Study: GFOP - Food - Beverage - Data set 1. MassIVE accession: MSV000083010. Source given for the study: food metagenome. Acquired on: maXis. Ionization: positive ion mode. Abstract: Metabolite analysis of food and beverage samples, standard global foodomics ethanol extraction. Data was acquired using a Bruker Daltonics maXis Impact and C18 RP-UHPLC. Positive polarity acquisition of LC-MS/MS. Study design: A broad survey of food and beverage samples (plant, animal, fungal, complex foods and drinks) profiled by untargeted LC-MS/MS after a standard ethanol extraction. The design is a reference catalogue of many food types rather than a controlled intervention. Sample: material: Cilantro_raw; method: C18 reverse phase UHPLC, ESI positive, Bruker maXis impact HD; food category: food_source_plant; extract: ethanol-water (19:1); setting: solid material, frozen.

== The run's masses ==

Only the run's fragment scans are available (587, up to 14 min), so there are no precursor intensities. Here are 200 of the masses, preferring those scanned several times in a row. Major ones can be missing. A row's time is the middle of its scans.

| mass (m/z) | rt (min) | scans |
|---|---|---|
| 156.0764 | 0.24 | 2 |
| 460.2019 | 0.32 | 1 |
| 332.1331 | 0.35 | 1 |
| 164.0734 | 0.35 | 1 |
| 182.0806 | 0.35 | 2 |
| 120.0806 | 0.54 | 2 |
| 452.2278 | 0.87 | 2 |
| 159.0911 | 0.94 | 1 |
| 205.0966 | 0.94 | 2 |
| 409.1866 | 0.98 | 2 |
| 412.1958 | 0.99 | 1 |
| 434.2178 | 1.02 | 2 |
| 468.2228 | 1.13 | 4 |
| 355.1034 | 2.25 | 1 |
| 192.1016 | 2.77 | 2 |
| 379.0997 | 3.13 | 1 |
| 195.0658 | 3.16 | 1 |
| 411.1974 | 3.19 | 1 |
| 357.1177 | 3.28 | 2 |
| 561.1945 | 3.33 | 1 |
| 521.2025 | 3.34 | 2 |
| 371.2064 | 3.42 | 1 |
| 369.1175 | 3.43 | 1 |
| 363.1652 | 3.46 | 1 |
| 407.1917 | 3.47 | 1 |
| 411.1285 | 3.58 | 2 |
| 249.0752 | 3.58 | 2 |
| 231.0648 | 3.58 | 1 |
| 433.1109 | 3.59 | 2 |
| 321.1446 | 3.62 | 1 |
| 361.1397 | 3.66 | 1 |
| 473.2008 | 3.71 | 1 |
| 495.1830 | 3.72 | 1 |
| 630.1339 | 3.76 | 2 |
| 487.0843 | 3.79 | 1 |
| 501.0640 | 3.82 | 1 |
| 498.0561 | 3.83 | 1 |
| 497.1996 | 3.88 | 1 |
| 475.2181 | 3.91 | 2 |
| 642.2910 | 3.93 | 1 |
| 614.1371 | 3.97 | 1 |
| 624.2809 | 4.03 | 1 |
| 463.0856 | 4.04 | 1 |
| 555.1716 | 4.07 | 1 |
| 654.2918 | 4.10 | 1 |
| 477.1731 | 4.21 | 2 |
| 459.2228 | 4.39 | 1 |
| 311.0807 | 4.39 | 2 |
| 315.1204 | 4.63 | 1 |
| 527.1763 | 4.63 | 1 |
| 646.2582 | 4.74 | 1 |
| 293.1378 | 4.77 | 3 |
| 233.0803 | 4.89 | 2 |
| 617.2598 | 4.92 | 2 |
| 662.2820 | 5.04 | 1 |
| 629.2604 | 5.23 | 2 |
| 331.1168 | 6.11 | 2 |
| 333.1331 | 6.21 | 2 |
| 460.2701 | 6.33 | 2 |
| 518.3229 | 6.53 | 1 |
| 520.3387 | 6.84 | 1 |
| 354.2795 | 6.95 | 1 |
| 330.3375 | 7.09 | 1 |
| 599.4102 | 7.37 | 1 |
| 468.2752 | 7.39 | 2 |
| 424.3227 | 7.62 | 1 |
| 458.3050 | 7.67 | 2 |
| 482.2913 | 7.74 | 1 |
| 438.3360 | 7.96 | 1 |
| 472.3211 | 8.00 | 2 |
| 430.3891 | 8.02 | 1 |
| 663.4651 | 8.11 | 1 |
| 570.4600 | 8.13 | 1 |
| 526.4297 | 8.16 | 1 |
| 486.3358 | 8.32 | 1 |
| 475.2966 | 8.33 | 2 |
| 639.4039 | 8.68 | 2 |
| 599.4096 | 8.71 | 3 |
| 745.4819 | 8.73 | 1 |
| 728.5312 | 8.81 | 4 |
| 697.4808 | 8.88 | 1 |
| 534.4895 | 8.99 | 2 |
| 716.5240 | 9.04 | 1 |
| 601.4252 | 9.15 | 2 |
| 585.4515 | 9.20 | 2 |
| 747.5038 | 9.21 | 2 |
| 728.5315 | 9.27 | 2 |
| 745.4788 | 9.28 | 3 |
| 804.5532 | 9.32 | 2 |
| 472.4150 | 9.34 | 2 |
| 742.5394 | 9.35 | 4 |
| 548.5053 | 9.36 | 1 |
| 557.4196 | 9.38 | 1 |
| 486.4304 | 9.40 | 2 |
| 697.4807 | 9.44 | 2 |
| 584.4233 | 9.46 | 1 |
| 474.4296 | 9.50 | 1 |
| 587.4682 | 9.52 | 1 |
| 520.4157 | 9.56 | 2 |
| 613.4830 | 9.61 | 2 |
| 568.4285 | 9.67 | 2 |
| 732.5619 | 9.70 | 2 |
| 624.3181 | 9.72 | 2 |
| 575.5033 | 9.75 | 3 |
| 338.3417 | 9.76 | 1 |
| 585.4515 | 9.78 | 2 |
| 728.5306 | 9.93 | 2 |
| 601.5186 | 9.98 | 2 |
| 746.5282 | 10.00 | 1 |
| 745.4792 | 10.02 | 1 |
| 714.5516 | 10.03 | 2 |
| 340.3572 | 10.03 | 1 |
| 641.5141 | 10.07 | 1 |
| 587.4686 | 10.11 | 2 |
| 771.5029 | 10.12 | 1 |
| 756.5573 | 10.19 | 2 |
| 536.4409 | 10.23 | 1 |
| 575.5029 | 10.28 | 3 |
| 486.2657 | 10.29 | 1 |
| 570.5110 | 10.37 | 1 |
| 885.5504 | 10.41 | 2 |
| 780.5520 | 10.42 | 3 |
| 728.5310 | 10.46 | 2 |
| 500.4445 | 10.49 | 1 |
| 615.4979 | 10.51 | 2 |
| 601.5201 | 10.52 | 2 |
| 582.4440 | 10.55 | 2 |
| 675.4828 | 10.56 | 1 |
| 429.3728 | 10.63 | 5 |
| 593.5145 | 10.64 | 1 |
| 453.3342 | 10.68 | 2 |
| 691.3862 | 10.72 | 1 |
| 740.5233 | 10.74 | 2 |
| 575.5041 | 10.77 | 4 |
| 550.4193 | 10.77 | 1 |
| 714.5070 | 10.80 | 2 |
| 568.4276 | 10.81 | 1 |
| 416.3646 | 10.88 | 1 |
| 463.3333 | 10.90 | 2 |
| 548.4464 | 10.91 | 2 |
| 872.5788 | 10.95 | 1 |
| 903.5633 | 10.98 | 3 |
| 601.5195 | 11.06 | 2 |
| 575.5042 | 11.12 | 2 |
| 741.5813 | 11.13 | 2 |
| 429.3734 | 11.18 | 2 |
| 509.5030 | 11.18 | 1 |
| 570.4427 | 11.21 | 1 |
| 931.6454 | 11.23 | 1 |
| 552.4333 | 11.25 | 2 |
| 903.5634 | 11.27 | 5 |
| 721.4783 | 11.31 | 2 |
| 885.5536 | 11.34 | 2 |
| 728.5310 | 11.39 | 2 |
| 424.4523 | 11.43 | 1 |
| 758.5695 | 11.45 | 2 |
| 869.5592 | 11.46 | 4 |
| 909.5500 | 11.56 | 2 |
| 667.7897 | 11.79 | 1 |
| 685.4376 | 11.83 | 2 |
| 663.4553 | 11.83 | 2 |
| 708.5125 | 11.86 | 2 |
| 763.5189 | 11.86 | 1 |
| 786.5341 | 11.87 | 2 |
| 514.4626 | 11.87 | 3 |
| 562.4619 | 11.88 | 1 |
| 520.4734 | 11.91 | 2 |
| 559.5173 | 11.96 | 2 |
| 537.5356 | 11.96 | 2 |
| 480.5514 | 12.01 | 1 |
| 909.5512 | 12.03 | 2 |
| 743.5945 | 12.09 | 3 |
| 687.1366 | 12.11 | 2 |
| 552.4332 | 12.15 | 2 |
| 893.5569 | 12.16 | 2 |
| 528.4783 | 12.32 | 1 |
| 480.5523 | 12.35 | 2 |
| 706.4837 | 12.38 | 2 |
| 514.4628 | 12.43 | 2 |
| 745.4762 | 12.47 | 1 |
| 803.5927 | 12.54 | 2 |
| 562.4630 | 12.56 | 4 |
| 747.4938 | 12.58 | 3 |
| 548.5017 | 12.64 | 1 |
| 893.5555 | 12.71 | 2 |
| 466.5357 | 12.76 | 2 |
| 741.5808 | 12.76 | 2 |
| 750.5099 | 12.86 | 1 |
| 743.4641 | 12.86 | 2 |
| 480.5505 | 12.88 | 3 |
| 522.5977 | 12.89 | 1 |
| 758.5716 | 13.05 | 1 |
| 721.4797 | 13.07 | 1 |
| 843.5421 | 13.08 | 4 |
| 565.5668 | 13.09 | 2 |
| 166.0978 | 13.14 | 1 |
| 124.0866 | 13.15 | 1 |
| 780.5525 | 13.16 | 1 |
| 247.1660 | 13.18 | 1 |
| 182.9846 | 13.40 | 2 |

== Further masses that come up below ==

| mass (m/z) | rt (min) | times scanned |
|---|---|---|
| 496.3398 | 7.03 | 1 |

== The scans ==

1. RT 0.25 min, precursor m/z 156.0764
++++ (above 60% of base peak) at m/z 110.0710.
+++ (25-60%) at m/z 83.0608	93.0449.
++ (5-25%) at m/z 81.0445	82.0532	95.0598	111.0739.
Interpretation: Neutral formula C6H9N3O2 ([M+H]+); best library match histidine, SMILES c1ncc(CC(N)C(=O)O)[nH]1. Stereochemistry is not determined. Belongs to Organic acids and derivatives > Carboxylic acids and derivatives.
Peak formulas, by exact mass: 110.0710 C5H8N3+ histidine immonium | 95.0598 C5H7N2+ | 93.0449 C5H5N2+ | 83.0608 C4H7N2+ from *Cc1cnc[nH]1 | 81.0445 C4H5N2+ from *Cc1cnc[nH]1

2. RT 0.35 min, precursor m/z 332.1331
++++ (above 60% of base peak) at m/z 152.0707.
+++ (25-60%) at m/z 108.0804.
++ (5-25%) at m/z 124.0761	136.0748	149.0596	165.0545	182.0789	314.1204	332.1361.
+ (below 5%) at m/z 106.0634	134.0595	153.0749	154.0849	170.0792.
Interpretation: [M+H]+ of C14H21NO8; a weak lead is Pyridoxine + O-Hex, Cc1ncc(COC2OC(CO)C(O)C(O)C2O)c(CO)c1O or something close to it. Confidence 0.66. Class: Pyridines and derivatives.
Peak formulas, by exact mass: 332.1361 C14H22NO8+ (precursor) | 165.0545 C9H9O3+ | 152.0707 C8H10NO2+ | 149.0596 C9H9O2+ | 136.0748 C8H10NO+ | 134.0595 C8H8NO+ | 124.0761 C7H10NO+ | 108.0804 C7H10N+
Structure candidates for C14H21NO8 [M+H]+, most likely first: 0.24 Pyridoxine + O-Hex, Cc1ncc(COC2OC(CO)C(O)C(O)C2O)c(CO)c1O | 0.06 Cc1ncc(COCC2OC(O)C(O)C(O)C2O)c(CO)c1O | 0.04 Cc1ncc(COC2(CO)OC(CO)C(O)C2O)c(CO)c1O | 0.66 none of these

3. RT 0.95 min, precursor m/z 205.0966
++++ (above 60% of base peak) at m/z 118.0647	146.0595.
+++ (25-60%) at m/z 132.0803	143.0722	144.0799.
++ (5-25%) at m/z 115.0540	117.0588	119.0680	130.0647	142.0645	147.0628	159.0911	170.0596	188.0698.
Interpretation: [M+H]+ of Tryptophan (C11H12N2O2); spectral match. C(=O)(O)C(N)Cc1c[nH]c2ccccc12. Compound class: Organoheterocyclic compounds / Indoles and derivatives.
Peak formulas, by exact mass: 188.0698 C11H10NO2+ | 170.0596 C11H8NO+ | 159.0911 C10H11N2+ tryptophan immonium | 146.0595 C9H8NO+ | 144.0799 C10H10N+ | 143.0722 C10H9N+• | 142.0645 C10H8N+ | 132.0803 C9H10N+ from *Cc1c[nH]c2ccccc12 | 130.0647 C9H8N+ indolylmethyl (quinolinium) | 118.0647 C8H8N+ from *c1c[nH]c2ccccc12 | 115.0540 C9H7+

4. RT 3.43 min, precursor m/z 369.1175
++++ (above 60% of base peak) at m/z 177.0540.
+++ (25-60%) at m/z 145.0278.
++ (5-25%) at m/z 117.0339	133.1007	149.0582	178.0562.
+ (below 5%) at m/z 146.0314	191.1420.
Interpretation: [M+H]+, C17H20O9, COc1cc(C=CC(=O)OC2C(O)CC(O)(C(=O)O)CC2O)ccc1O, 4-Feruloylquinic acid [level 2] Ambiguous: 3-O-Feruloylquinic acid (COc1cc(C=CC(=O)OC2CC(O)(C(=O)O)CC(O)C2O)ccc1O) fits too. Compound class: Organic oxygen compounds > Organooxygen compounds.
Peak formulas, by exact mass: 177.0540 C10H9O3+ | 145.0278 C9H5O2+ | 117.0339 C8H5O+

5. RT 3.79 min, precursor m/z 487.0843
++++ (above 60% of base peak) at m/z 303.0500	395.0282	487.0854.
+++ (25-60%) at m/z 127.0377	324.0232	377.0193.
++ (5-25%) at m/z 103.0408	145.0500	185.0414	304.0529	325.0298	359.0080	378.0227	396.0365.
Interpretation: Hyperoside, O=c1c(OC2OC(CO)C(O)C(O)C2O)c(-c2ccc(O)c(O)c2)oc2cc(O)cc(O)c12 or a close isomer (C21H20O12, [M+Na]+). Confidence 0.92. Class: Flavonoids.
Peak formulas, by exact mass: 487.0854 C21H20NaO12+ (precursor) | 325.0298 C15H10NaO7+ | 324.0232 C15H9NaO7+• | 303.0500 C15H11O7+ | 185.0414 C6H10NaO5+ | 145.0500 C6H9O4+
Structure candidates for C21H20O12 [M+Na]+, most likely first: 0.40 Hyperoside, O=c1c(OC2OC(CO)C(O)C(O)C2O)c(-c2ccc(O)c(O)c2)oc2cc(O)cc(O)c12 | 0.04 Spiraeoside, O=c1c(O)c(-c2ccc(OC3OC(CO)C(O)C(O)C3O)c(O)c2)oc2cc(O)cc(O)c12 | 0.56 none of these

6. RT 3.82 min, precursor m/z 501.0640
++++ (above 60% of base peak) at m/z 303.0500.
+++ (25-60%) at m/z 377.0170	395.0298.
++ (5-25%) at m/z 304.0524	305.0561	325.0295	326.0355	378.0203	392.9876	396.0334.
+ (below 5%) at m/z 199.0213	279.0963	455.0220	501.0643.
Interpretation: [M+Na]+ of C21H18O13; a weak lead is Quercetin-3-O-glucuronide, O=C(O)C1OC(Oc2c(-c3ccc(O)c(O)c3)oc3cc(O)cc(O)c3c2=O)C(O)C(O)C1O or something close to it. Confidence 0.62. Class: Flavonoids.
Peak formulas, by exact mass: 501.0643 C21H18NaO13+ (precursor) | 455.0220 C19H12NaO12+ | 325.0295 C15H10NaO7+ | 303.0500 C15H11O7+
Structure candidates for C21H18O13 [M+Na]+, most likely first: 0.29 Quercetin-3-O-glucuronide, O=C(O)C1OC(Oc2c(-c3ccc(O)c(O)c3)oc3cc(O)cc(O)c3c2=O)C(O)C(O)C1O | 0.07 Hypolaetin 8-glucuronide, O=C(O)C1OC(Oc2c(O)cc(O)c3c(=O)cc(-c4ccc(O)c(O)c4)oc23)C(O)C(O)C1O | 0.05 O=C(O)C1OC(Oc2cc3oc(-c4ccc(O)c(O)c4)cc(=O)c3c(O)c2O)C(O)C(O)C1O | 0.59 none of these

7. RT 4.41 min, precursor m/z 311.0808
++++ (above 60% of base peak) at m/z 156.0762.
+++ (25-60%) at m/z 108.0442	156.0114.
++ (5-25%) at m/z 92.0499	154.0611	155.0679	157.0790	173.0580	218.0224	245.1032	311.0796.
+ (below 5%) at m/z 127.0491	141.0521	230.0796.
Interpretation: [M+H]+ of C12H14N4O4S, probably Sulfadimethoxine, COc1cc(NS(=O)(=O)c2ccc(N)cc2)nc(OC)n1. Confidence 0.79. Class: Benzene and substituted derivatives.
Peak formulas, by exact mass: 311.0796 C12H15N4O4S+ (precursor) | 245.1032 C12H13N4O2+ | 218.0224 C6H8N3O4S+ from *S(=O)(=O)Nc1cc(OC)nc(OC)n1 | 156.0762 C6H10N3O2+ from *Nc1cc(OC)nc(OC)n1 | 156.0114 C6H6NO2S+ from *S(=O)(=O)c1ccc(N)cc1 | 154.0611 C6H8N3O2+ from *Nc1cc(OC)nc(OC)n1 | 127.0491 C5H7N2O2+ | 108.0442 C6H6NO+ | 92.0499 C6H6N+ from *c1ccc(N)cc1
Structure candidates for C12H14N4O4S [M+H]+, most likely first: 0.79 Sulfadimethoxine, COc1cc(NS(=O)(=O)c2ccc(N)cc2)nc(OC)n1 | 0.09 sulphamoprine, COc1cc(OC)nc(NS(=O)(=O)c2ccc(N)cc2)n1 | 0.05 Sulfadoxine, COc1ncnc(NS(=O)(=O)c2ccc(N)cc2)c1OC | 0.07 none of these

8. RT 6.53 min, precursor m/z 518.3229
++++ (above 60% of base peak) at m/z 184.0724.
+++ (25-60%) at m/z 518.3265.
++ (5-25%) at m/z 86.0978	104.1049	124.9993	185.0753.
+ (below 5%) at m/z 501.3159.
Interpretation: Likely the lipid LPC 18:3 (C26H48NO7P, [M+H]+). This ion alone may not settle the call. Confidence 0.83.
Peak formulas, by exact mass: 518.3265 C26H49NO7P+ (precursor) | 184.0724 C5H15NO4P+ | 124.9993 C2H6O4P+

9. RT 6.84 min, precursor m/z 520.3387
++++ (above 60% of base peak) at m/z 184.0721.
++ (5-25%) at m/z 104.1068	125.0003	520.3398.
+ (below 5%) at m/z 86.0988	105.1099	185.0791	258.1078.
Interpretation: [M+H]+ of LPC 18:2, C26H50NO7P (rule-based lipid annotation). The chain is known only by its carbons and double bonds.
Peak formulas, by exact mass: 520.3398 C26H51NO7P+ (precursor) | 184.0721 C5H15NO4P+ | 125.0003 C2H6O4P+ | 104.1068 C5H14NO+

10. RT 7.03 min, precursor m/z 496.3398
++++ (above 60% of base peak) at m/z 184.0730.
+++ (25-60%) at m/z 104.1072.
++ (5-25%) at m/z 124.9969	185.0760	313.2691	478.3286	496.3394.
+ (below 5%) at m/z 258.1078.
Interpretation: Lipid: LPC 16:0 (C24H50NO7P, [M+H]+). The spectrum gives chain length, not branching or attachment site.
Peak formulas, by exact mass: 496.3394 C24H51NO7P+ (precursor) | 478.3286 C24H49NO6P+ | 184.0730 C5H15NO4P+ | 104.1072 C5H14NO+

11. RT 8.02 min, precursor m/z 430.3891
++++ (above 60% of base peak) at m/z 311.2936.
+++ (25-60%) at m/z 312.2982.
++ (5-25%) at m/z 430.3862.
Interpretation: [M]+ of C25H52NO4; a weak lead is bis(2-hydroxyethyl)-methyl-(2-octadecanoyloxyethyl)azanium, CCCCCCCCCCCCCCCCCC(=O)OCC[N+](C)(CCO)CCO or something close to it. Confidence 0.62.
Peak formulas, by exact mass: 430.3862 C25H52NO4+ (precursor) | 311.2936 C20H39O2+

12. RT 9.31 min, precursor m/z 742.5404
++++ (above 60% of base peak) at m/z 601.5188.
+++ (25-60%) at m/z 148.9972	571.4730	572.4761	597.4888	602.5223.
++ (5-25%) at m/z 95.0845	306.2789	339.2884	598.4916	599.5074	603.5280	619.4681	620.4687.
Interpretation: Lipid: PE 36:3 (C41H76NO8P, [M+H]+).
Peak formulas, by exact mass: 619.4681 C34H68O7P+ | 601.5188 C39H69O4+ | 597.4888 C39H65O4+ | 572.4761 C33H67NO4P+ | 571.4730 C37H63O4+ | 339.2884 C21H39O3+ | 306.2789 C20H36NO+ | 95.0845 C7H11+

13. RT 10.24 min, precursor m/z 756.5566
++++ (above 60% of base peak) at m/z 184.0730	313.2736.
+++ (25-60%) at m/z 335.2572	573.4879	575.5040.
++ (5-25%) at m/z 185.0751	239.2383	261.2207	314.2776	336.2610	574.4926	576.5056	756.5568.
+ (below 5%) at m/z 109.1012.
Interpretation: phosphatidylcholine; PC 34:3; C42H78NO8P; [M+H]+. Sum composition; the individual chains are not resolved.
Peak formulas, by exact mass: 756.5568 C42H79NO8P+ (precursor) | 575.5040 C37H67O4+ | 573.4879 C37H65O4+ | 335.2572 C21H35O3+ | 313.2736 C19H37O3+ | 261.2207 C18H29O+ | 184.0730 C5H15NO4P+ | 109.1012 C8H13+

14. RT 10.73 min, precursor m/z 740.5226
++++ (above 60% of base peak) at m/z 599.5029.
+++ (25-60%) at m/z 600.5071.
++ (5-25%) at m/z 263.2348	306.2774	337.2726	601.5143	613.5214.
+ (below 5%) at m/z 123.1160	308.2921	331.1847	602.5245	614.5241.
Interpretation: Lipid: PE 36:4 (C41H74NO8P, [M+H]+). Sum composition; the individual chains are not resolved.
Peak formulas, by exact mass: 613.5214 C40H69O4+ | 601.5143 C39H69O4+ | 599.5029 C39H67O4+ | 337.2726 C21H37O3+ | 306.2774 C20H36NO+

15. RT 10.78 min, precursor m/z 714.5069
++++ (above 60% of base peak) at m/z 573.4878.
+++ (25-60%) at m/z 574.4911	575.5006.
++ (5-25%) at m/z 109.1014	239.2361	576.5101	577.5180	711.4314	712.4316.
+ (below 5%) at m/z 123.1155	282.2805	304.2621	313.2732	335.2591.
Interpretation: PE 34:3, C39H72NO8P, [M+H]+; phosphatidylethanolamine by its class-specific fragments. Sum composition; the individual chains are not resolved.
Peak formulas, by exact mass: 577.5180 C37H69O4+ | 575.5006 C37H67O4+ | 573.4878 C37H65O4+ | 335.2591 C21H35O3+ | 313.2732 C19H37O3+ | 304.2621 C20H34NO+ | 239.2361 C16H31O+ | 109.1014 C8H13+

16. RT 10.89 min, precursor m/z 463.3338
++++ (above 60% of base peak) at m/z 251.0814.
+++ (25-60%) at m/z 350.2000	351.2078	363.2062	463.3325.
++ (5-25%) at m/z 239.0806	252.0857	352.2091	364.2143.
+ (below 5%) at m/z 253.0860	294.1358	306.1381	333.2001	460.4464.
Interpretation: [M+H]+ of C30H42N2O2; a weak lead is 1,4-bis(octylamino)anthracene-9,10-dione, CCCCCCCCNc1ccc(NCCCCCCCC)c2c1C(=O)c1ccccc1C2=O or something close to it. Confidence 0.52. Class: Anthracenes.
Peak formulas, by exact mass: 463.3325 C30H43N2O2+ (precursor) | 363.2062 C23H27N2O2+ | 351.2078 C22H27N2O2+ | 350.2000 C22H26N2O2+• | 251.0814 C15H11N2O2+ | 239.0806 C14H11N2O2+
Structure candidates for C30H42N2O2 [M+H]+, most likely first: 0.26 1,4-bis(octylamino)anthracene-9,10-dione, CCCCCCCCNc1ccc(NCCCCCCCC)c2c1C(=O)c1ccccc1C2=O | 0.26 1,4-bis(2-ethylhexylamino)anthracene-9,10-dione, CCCCC(CC)CNc1ccc(NCC(CC)CCCC)c2c1C(=O)c1ccccc1C2=O | 0.48 none of these

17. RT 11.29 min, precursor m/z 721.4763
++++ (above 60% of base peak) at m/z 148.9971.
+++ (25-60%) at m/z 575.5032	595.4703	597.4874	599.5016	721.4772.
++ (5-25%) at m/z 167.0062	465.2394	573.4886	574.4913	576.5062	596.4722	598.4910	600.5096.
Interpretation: CCC=CCC=CCC=CCCCCCCCC(=O)OC(COC(=O)CCCCCCCCCCCCCCC)COP(=O)(O)OCC or a close isomer (C39H71O8P, [M+Na]+). Confidence 0.93. Class: Glycerophospholipids.
Peak formulas, by exact mass: 721.4772 C39H71NaO8P+ (precursor) | 599.5016 C37H68NaO4+ | 597.4874 C37H66NaO4+ | 573.4886 C37H65O4+ | 465.2394 C23H39NaO6P+ | 148.9971 C2H7NaO4P+
Structure candidates for C39H71O8P [M+Na]+, most likely first: 0.28 CCC=CCC=CCC=CCCCCCCCC(=O)OC(COC(=O)CCCCCCCCCCCCCCC)COP(=O)(O)OCC | 0.04 CCCC=CCC=CCCCCCCCC(=O)OC(COC(=O)CCCCCCCC=CCCCCCCCC)COP(=O)(O)OCC | 0.03 CCC=CCC=CCC=CCCCCCCCCCC(=O)OC(COC(=O)CCCCCCCCCCCCC)COP(=O)(O)OCC | 0.65 none of these

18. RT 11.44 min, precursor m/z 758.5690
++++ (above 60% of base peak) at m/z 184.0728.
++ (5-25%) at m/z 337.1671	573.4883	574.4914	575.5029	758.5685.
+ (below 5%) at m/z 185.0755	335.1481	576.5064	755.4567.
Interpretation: Level 3: PC 34:2 | C42H80NO8P | [M+H]+. Sum composition; the individual chains are not resolved.
Peak formulas, by exact mass: 758.5685 C42H81NO8P+ (precursor) | 575.5029 C37H67O4+ | 573.4883 C37H65O4+ | 184.0728 C5H15NO4P+

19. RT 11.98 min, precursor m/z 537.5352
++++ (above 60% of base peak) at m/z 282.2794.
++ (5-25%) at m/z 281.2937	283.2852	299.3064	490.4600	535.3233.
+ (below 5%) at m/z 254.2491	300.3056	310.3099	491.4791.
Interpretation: [M+H]+ of C34H68N2O2; a weak lead is N-[2-(hexadecanoylamino)ethyl]hexadecanamide, CCCCCCCCCCCCCCCC(=O)NCCNC(=O)CCCCCCCCCCCCCCC or something close to it. Confidence 0.67. Class: Fatty Acyls.
Peak formulas, by exact mass: 491.4791 C33H63O2+ | 299.3064 C18H39N2O+ | 282.2794 C18H36NO+ | 281.2937 C18H37N2+

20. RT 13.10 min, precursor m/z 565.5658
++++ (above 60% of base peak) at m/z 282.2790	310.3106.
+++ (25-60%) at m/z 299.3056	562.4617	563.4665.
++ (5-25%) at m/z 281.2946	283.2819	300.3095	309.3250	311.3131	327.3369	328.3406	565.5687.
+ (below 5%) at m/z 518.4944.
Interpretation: [M+H]+ of C36H72N2O2; probably N-[2-(hexadecanoylamino)ethyl]octadecanamide, CCCCCCCCCCCCCCCCCC(=O)NCCNC(=O)CCCCCCCCCCCCCCC or a near isomer. Confidence 0.71.
Peak formulas, by exact mass: 565.5687 C36H73N2O2+ (precursor) | 327.3369 C20H43N2O+ | 310.3106 C20H40NO+ | 309.3250 C20H41N2+ | 299.3056 C18H39N2O+ | 282.2790 C18H36NO+ | 281.2946 C18H37N2+

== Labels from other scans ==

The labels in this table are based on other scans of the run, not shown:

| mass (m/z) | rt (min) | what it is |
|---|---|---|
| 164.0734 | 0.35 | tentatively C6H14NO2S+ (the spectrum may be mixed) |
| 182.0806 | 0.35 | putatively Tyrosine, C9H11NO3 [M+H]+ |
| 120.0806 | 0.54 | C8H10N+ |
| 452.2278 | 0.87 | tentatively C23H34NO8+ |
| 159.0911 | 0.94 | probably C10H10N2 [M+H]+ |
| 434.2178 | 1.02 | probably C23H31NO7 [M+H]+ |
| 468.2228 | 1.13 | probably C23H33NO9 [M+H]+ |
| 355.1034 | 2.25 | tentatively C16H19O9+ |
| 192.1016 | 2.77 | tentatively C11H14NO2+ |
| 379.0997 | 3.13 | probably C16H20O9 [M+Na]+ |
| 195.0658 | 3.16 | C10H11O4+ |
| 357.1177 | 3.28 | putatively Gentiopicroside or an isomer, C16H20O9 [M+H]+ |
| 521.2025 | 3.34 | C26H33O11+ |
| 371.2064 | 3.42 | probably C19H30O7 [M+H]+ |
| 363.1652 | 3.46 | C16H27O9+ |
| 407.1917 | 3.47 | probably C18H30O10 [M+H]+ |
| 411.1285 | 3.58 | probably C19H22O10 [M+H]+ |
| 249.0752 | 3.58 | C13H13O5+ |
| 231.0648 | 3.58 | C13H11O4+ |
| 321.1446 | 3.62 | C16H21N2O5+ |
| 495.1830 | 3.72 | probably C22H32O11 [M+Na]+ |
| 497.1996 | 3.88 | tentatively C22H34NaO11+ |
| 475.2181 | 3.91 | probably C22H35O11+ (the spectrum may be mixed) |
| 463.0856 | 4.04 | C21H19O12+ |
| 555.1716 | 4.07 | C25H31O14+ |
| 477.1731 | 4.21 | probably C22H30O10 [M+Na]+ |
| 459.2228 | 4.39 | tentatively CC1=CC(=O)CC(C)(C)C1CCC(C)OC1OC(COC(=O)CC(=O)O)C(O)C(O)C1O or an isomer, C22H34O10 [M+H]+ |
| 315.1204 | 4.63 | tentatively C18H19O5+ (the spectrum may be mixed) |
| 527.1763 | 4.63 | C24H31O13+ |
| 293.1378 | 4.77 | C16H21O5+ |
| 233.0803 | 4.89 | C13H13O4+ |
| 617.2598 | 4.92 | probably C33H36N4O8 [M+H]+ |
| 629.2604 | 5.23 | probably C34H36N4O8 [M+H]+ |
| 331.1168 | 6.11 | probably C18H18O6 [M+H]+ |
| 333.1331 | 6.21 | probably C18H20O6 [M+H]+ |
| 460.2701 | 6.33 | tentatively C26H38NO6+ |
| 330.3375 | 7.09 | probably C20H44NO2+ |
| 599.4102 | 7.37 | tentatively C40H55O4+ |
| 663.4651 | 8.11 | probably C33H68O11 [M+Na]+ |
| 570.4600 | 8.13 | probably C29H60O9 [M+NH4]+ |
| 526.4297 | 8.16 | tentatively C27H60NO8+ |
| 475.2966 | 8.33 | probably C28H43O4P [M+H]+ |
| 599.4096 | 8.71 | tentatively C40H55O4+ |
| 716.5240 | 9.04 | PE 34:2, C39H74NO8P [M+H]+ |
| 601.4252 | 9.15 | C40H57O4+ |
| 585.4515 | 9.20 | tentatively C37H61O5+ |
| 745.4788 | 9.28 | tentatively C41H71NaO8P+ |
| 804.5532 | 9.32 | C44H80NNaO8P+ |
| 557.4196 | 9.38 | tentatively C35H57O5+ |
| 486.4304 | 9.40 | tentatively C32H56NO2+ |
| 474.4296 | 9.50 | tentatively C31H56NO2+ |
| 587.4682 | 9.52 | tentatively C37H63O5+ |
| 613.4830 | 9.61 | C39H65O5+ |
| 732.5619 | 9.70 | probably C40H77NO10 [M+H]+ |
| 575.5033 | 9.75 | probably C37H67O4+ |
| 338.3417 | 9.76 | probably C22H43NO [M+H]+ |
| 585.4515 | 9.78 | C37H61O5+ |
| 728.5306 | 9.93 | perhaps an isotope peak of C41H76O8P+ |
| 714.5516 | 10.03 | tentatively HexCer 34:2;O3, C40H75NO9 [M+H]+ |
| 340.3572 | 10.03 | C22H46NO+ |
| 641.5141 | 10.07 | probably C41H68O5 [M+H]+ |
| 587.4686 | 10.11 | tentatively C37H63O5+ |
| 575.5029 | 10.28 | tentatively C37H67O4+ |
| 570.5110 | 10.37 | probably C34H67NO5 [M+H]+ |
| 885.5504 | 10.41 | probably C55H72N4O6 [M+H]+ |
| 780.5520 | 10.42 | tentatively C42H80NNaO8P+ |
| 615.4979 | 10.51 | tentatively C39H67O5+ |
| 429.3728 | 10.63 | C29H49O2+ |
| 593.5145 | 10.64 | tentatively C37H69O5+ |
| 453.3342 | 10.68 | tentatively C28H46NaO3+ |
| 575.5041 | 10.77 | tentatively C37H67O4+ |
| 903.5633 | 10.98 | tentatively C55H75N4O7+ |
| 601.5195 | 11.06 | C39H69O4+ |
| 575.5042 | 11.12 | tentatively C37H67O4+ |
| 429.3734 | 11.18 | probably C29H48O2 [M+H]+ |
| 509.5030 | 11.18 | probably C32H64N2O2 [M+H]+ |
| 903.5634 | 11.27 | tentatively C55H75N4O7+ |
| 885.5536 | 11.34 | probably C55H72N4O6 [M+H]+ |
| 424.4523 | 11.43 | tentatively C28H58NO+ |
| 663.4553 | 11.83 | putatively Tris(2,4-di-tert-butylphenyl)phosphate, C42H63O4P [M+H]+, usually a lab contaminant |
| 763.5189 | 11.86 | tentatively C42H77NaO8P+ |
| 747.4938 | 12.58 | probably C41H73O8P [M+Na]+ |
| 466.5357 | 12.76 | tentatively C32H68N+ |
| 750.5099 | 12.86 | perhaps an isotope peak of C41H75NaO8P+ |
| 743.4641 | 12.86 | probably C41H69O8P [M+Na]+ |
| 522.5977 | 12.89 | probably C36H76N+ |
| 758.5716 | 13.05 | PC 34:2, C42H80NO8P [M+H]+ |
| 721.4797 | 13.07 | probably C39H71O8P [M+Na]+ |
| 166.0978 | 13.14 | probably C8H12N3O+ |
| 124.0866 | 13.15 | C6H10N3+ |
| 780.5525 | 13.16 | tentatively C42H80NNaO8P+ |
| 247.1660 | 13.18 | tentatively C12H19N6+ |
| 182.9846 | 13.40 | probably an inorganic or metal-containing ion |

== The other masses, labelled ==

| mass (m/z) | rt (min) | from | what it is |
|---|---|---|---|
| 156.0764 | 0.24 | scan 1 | putatively histidine, C6H9N3O2 [M+H]+ |
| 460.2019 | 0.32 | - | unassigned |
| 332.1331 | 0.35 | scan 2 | tentatively Pyridoxine + O-Hex or an isomer, C14H21NO8 [M+H]+ |
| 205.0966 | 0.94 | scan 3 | putatively Tryptophan, C11H12N2O2 [M+H]+ |
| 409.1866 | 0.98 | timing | probably [2M+H]+ of the molecule that gives 205.0966 (putatively Tryptophan) |
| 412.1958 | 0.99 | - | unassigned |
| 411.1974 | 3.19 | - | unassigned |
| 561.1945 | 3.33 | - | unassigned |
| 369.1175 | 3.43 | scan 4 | putatively 4-Feruloylquinic acid or an isomer, C17H20O9 [M+H]+ |
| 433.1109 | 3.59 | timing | probably [M+Na]+ of the molecule that gives 411.1285 (C19H22O10) |
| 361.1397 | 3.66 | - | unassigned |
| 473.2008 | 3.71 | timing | probably [M+H]+ of the molecule that gives 495.1830 (C22H32O11) |
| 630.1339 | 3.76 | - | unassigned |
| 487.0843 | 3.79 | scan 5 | Hyperoside or an isomer, C21H20O12 [M+Na]+ |
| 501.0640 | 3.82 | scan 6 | tentatively Quercetin-3-O-glucuronide or an isomer, C21H18O13 [M+Na]+ |
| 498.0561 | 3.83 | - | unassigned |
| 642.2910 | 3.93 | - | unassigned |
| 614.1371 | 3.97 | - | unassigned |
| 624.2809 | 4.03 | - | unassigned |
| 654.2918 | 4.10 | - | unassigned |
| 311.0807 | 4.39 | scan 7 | likely Sulfadimethoxine, C12H14N4O4S [M+H]+, often an added standard |
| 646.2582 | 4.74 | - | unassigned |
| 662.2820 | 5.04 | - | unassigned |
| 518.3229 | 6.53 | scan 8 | likely LPC 18:3, C26H48NO7P [M+H]+ |
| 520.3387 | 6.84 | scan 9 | LPC 18:2, C26H50NO7P [M+H]+ |
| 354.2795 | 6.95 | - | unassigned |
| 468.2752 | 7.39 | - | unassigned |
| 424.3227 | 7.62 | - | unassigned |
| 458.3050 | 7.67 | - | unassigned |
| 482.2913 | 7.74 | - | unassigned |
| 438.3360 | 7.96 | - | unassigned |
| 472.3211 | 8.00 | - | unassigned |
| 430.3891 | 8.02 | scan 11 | tentatively bis(2-hydroxyethyl)-methyl-(2-octadecanoyloxyethyl)azanium or an isomer, C25H52NO4 [M]+, usually a lab contaminant |
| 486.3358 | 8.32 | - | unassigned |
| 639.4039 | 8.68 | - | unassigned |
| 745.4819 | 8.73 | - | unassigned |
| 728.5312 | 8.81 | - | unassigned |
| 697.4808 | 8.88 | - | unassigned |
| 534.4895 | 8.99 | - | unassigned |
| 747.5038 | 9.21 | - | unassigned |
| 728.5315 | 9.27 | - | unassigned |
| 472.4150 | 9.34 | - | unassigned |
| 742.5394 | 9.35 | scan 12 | PE 36:3, C41H76NO8P [M+H]+ |
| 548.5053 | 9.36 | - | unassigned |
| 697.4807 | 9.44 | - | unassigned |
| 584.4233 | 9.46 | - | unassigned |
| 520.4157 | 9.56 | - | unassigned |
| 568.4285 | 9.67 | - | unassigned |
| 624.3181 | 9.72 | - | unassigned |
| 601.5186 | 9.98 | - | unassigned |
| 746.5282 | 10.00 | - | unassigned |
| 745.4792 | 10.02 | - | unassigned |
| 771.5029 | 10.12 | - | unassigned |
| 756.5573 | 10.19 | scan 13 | PC 34:3, C42H78NO8P [M+H]+ |
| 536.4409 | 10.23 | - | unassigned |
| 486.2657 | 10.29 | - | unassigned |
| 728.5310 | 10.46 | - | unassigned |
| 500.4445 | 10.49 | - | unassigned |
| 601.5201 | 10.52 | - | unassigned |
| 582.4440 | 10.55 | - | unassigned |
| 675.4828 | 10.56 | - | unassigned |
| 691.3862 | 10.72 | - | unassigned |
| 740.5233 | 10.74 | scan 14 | PE 36:4, C41H74NO8P [M+H]+ |
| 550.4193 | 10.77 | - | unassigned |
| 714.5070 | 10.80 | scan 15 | PE 34:3, C39H72NO8P [M+H]+ |
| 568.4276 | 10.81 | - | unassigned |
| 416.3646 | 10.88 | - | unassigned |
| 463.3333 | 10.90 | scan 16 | tentatively 1,4-bis(octylamino)anthracene-9,10-dione or an isomer, C30H42N2O2 [M+H]+, usually a lab contaminant |
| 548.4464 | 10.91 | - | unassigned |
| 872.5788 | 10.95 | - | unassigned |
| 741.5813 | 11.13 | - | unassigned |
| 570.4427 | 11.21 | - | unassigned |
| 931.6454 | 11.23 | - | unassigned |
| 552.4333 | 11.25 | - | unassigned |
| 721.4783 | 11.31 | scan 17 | CCC=CCC=CCC=CCCCCCCCC(=O)OC(COC(=O)CCCCCCCCCCCCCCC)COP(=O)(O)OCC or an isomer, C39H71O8P [M+Na]+ |
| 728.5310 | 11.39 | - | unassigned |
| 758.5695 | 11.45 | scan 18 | PC 34:2, C42H80NO8P [M+H]+ |
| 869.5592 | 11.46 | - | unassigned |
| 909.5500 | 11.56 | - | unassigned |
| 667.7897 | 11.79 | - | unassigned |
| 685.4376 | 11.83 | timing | probably [M+Na]+ of the molecule that gives 663.4553 (putatively Tris(2,4-di-tert-butylphenyl)phosphate), usually a lab contaminant |
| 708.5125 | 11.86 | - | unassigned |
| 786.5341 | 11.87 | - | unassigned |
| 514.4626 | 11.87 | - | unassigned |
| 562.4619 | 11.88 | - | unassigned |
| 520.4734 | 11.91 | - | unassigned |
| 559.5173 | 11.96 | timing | probably [M+Na]+ of the molecule that gives 537.5356 (tentatively N-[2-(hexadecanoylamino)ethyl]hexadecanamide or an isomer), usually a lab contaminant |
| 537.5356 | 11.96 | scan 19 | tentatively N-[2-(hexadecanoylamino)ethyl]hexadecanamide or an isomer, C34H68N2O2 [M+H]+, usually a lab contaminant |
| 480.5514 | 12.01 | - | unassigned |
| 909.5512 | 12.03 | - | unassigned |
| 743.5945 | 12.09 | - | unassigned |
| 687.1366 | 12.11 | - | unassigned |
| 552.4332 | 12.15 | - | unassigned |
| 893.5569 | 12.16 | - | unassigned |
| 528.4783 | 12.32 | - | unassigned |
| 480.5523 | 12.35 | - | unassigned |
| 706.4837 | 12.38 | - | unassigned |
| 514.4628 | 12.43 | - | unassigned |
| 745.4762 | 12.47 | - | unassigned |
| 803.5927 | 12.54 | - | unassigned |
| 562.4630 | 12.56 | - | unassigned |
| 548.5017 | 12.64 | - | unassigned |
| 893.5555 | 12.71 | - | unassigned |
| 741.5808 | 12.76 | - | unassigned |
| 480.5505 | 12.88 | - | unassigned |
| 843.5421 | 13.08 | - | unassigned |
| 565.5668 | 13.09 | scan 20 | likely N-[2-(hexadecanoylamino)ethyl]octadecanamide or an isomer, C36H72N2O2 [M+H]+, usually a lab contaminant |
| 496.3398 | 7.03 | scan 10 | LPC 16:0, C24H50NO7P [M+H]+ |

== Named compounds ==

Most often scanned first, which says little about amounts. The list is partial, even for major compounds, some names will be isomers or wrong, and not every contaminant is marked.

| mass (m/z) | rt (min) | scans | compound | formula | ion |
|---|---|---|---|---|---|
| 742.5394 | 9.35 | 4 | PE 36:3 | C41H76NO8P | [M+H]+ |
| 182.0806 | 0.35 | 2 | putatively Tyrosine | C9H11NO3 | [M+H]+ |
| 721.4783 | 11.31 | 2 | CCC=CCC=CCC=CCCCCCCCC(=O)OC(COC(=O)CCCCCCCCCCCCCCC)COP(=O)(O)OCC or an isomer | C39H71O8P | [M+Na]+ |
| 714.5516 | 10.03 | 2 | tentatively HexCer 34:2;O3 | C40H75NO9 | [M+H]+ |
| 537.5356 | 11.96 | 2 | tentatively N-[2-(hexadecanoylamino)ethyl]hexadecanamide or an isomer, usually a lab contaminant | C34H68N2O2 | [M+H]+ |
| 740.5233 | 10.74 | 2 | PE 36:4 | C41H74NO8P | [M+H]+ |
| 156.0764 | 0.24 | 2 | putatively histidine | C6H9N3O2 | [M+H]+ |
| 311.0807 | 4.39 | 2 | likely Sulfadimethoxine, often an added standard | C12H14N4O4S | [M+H]+ |
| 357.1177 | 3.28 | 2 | putatively Gentiopicroside or an isomer | C16H20O9 | [M+H]+ |
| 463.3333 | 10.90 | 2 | tentatively 1,4-bis(octylamino)anthracene-9,10-dione or an isomer, usually a lab contaminant | C30H42N2O2 | [M+H]+ |
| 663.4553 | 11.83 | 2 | putatively Tris(2,4-di-tert-butylphenyl)phosphate, usually a lab contaminant | C42H63O4P | [M+H]+ |
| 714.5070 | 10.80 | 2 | PE 34:3 | C39H72NO8P | [M+H]+ |
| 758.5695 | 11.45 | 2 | PC 34:2 | C42H80NO8P | [M+H]+ |
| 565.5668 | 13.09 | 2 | likely N-[2-(hexadecanoylamino)ethyl]octadecanamide or an isomer, usually a lab contaminant | C36H72N2O2 | [M+H]+ |
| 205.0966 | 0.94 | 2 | putatively Tryptophan | C11H12N2O2 | [M+H]+ |
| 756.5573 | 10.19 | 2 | PC 34:3 | C42H78NO8P | [M+H]+ |
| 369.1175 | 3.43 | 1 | putatively 4-Feruloylquinic acid or an isomer | C17H20O9 | [M+H]+ |
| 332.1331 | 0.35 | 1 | tentatively Pyridoxine + O-Hex or an isomer | C14H21NO8 | [M+H]+ |
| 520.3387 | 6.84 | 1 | LPC 18:2 | C26H50NO7P | [M+H]+ |
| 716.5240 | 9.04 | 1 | PE 34:2 | C39H74NO8P | [M+H]+ |
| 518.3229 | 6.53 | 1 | likely LPC 18:3 | C26H48NO7P | [M+H]+ |
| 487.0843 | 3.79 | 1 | Hyperoside or an isomer | C21H20O12 | [M+Na]+ |
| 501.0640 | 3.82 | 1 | tentatively Quercetin-3-O-glucuronide or an isomer | C21H18O13 | [M+Na]+ |
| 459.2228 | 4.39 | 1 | tentatively CC1=CC(=O)CC(C)(C)C1CCC(C)OC1OC(COC(=O)CC(=O)O)C(O)C(O)C1O or an isomer | C22H34O10 | [M+H]+ |
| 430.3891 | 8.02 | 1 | tentatively bis(2-hydroxyethyl)-methyl-(2-octadecanoyloxyethyl)azanium or an isomer, usually a lab contaminant | C25H52NO4 | [M]+ |
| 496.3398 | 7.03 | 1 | LPC 16:0 | C24H50NO7P | [M+H]+ |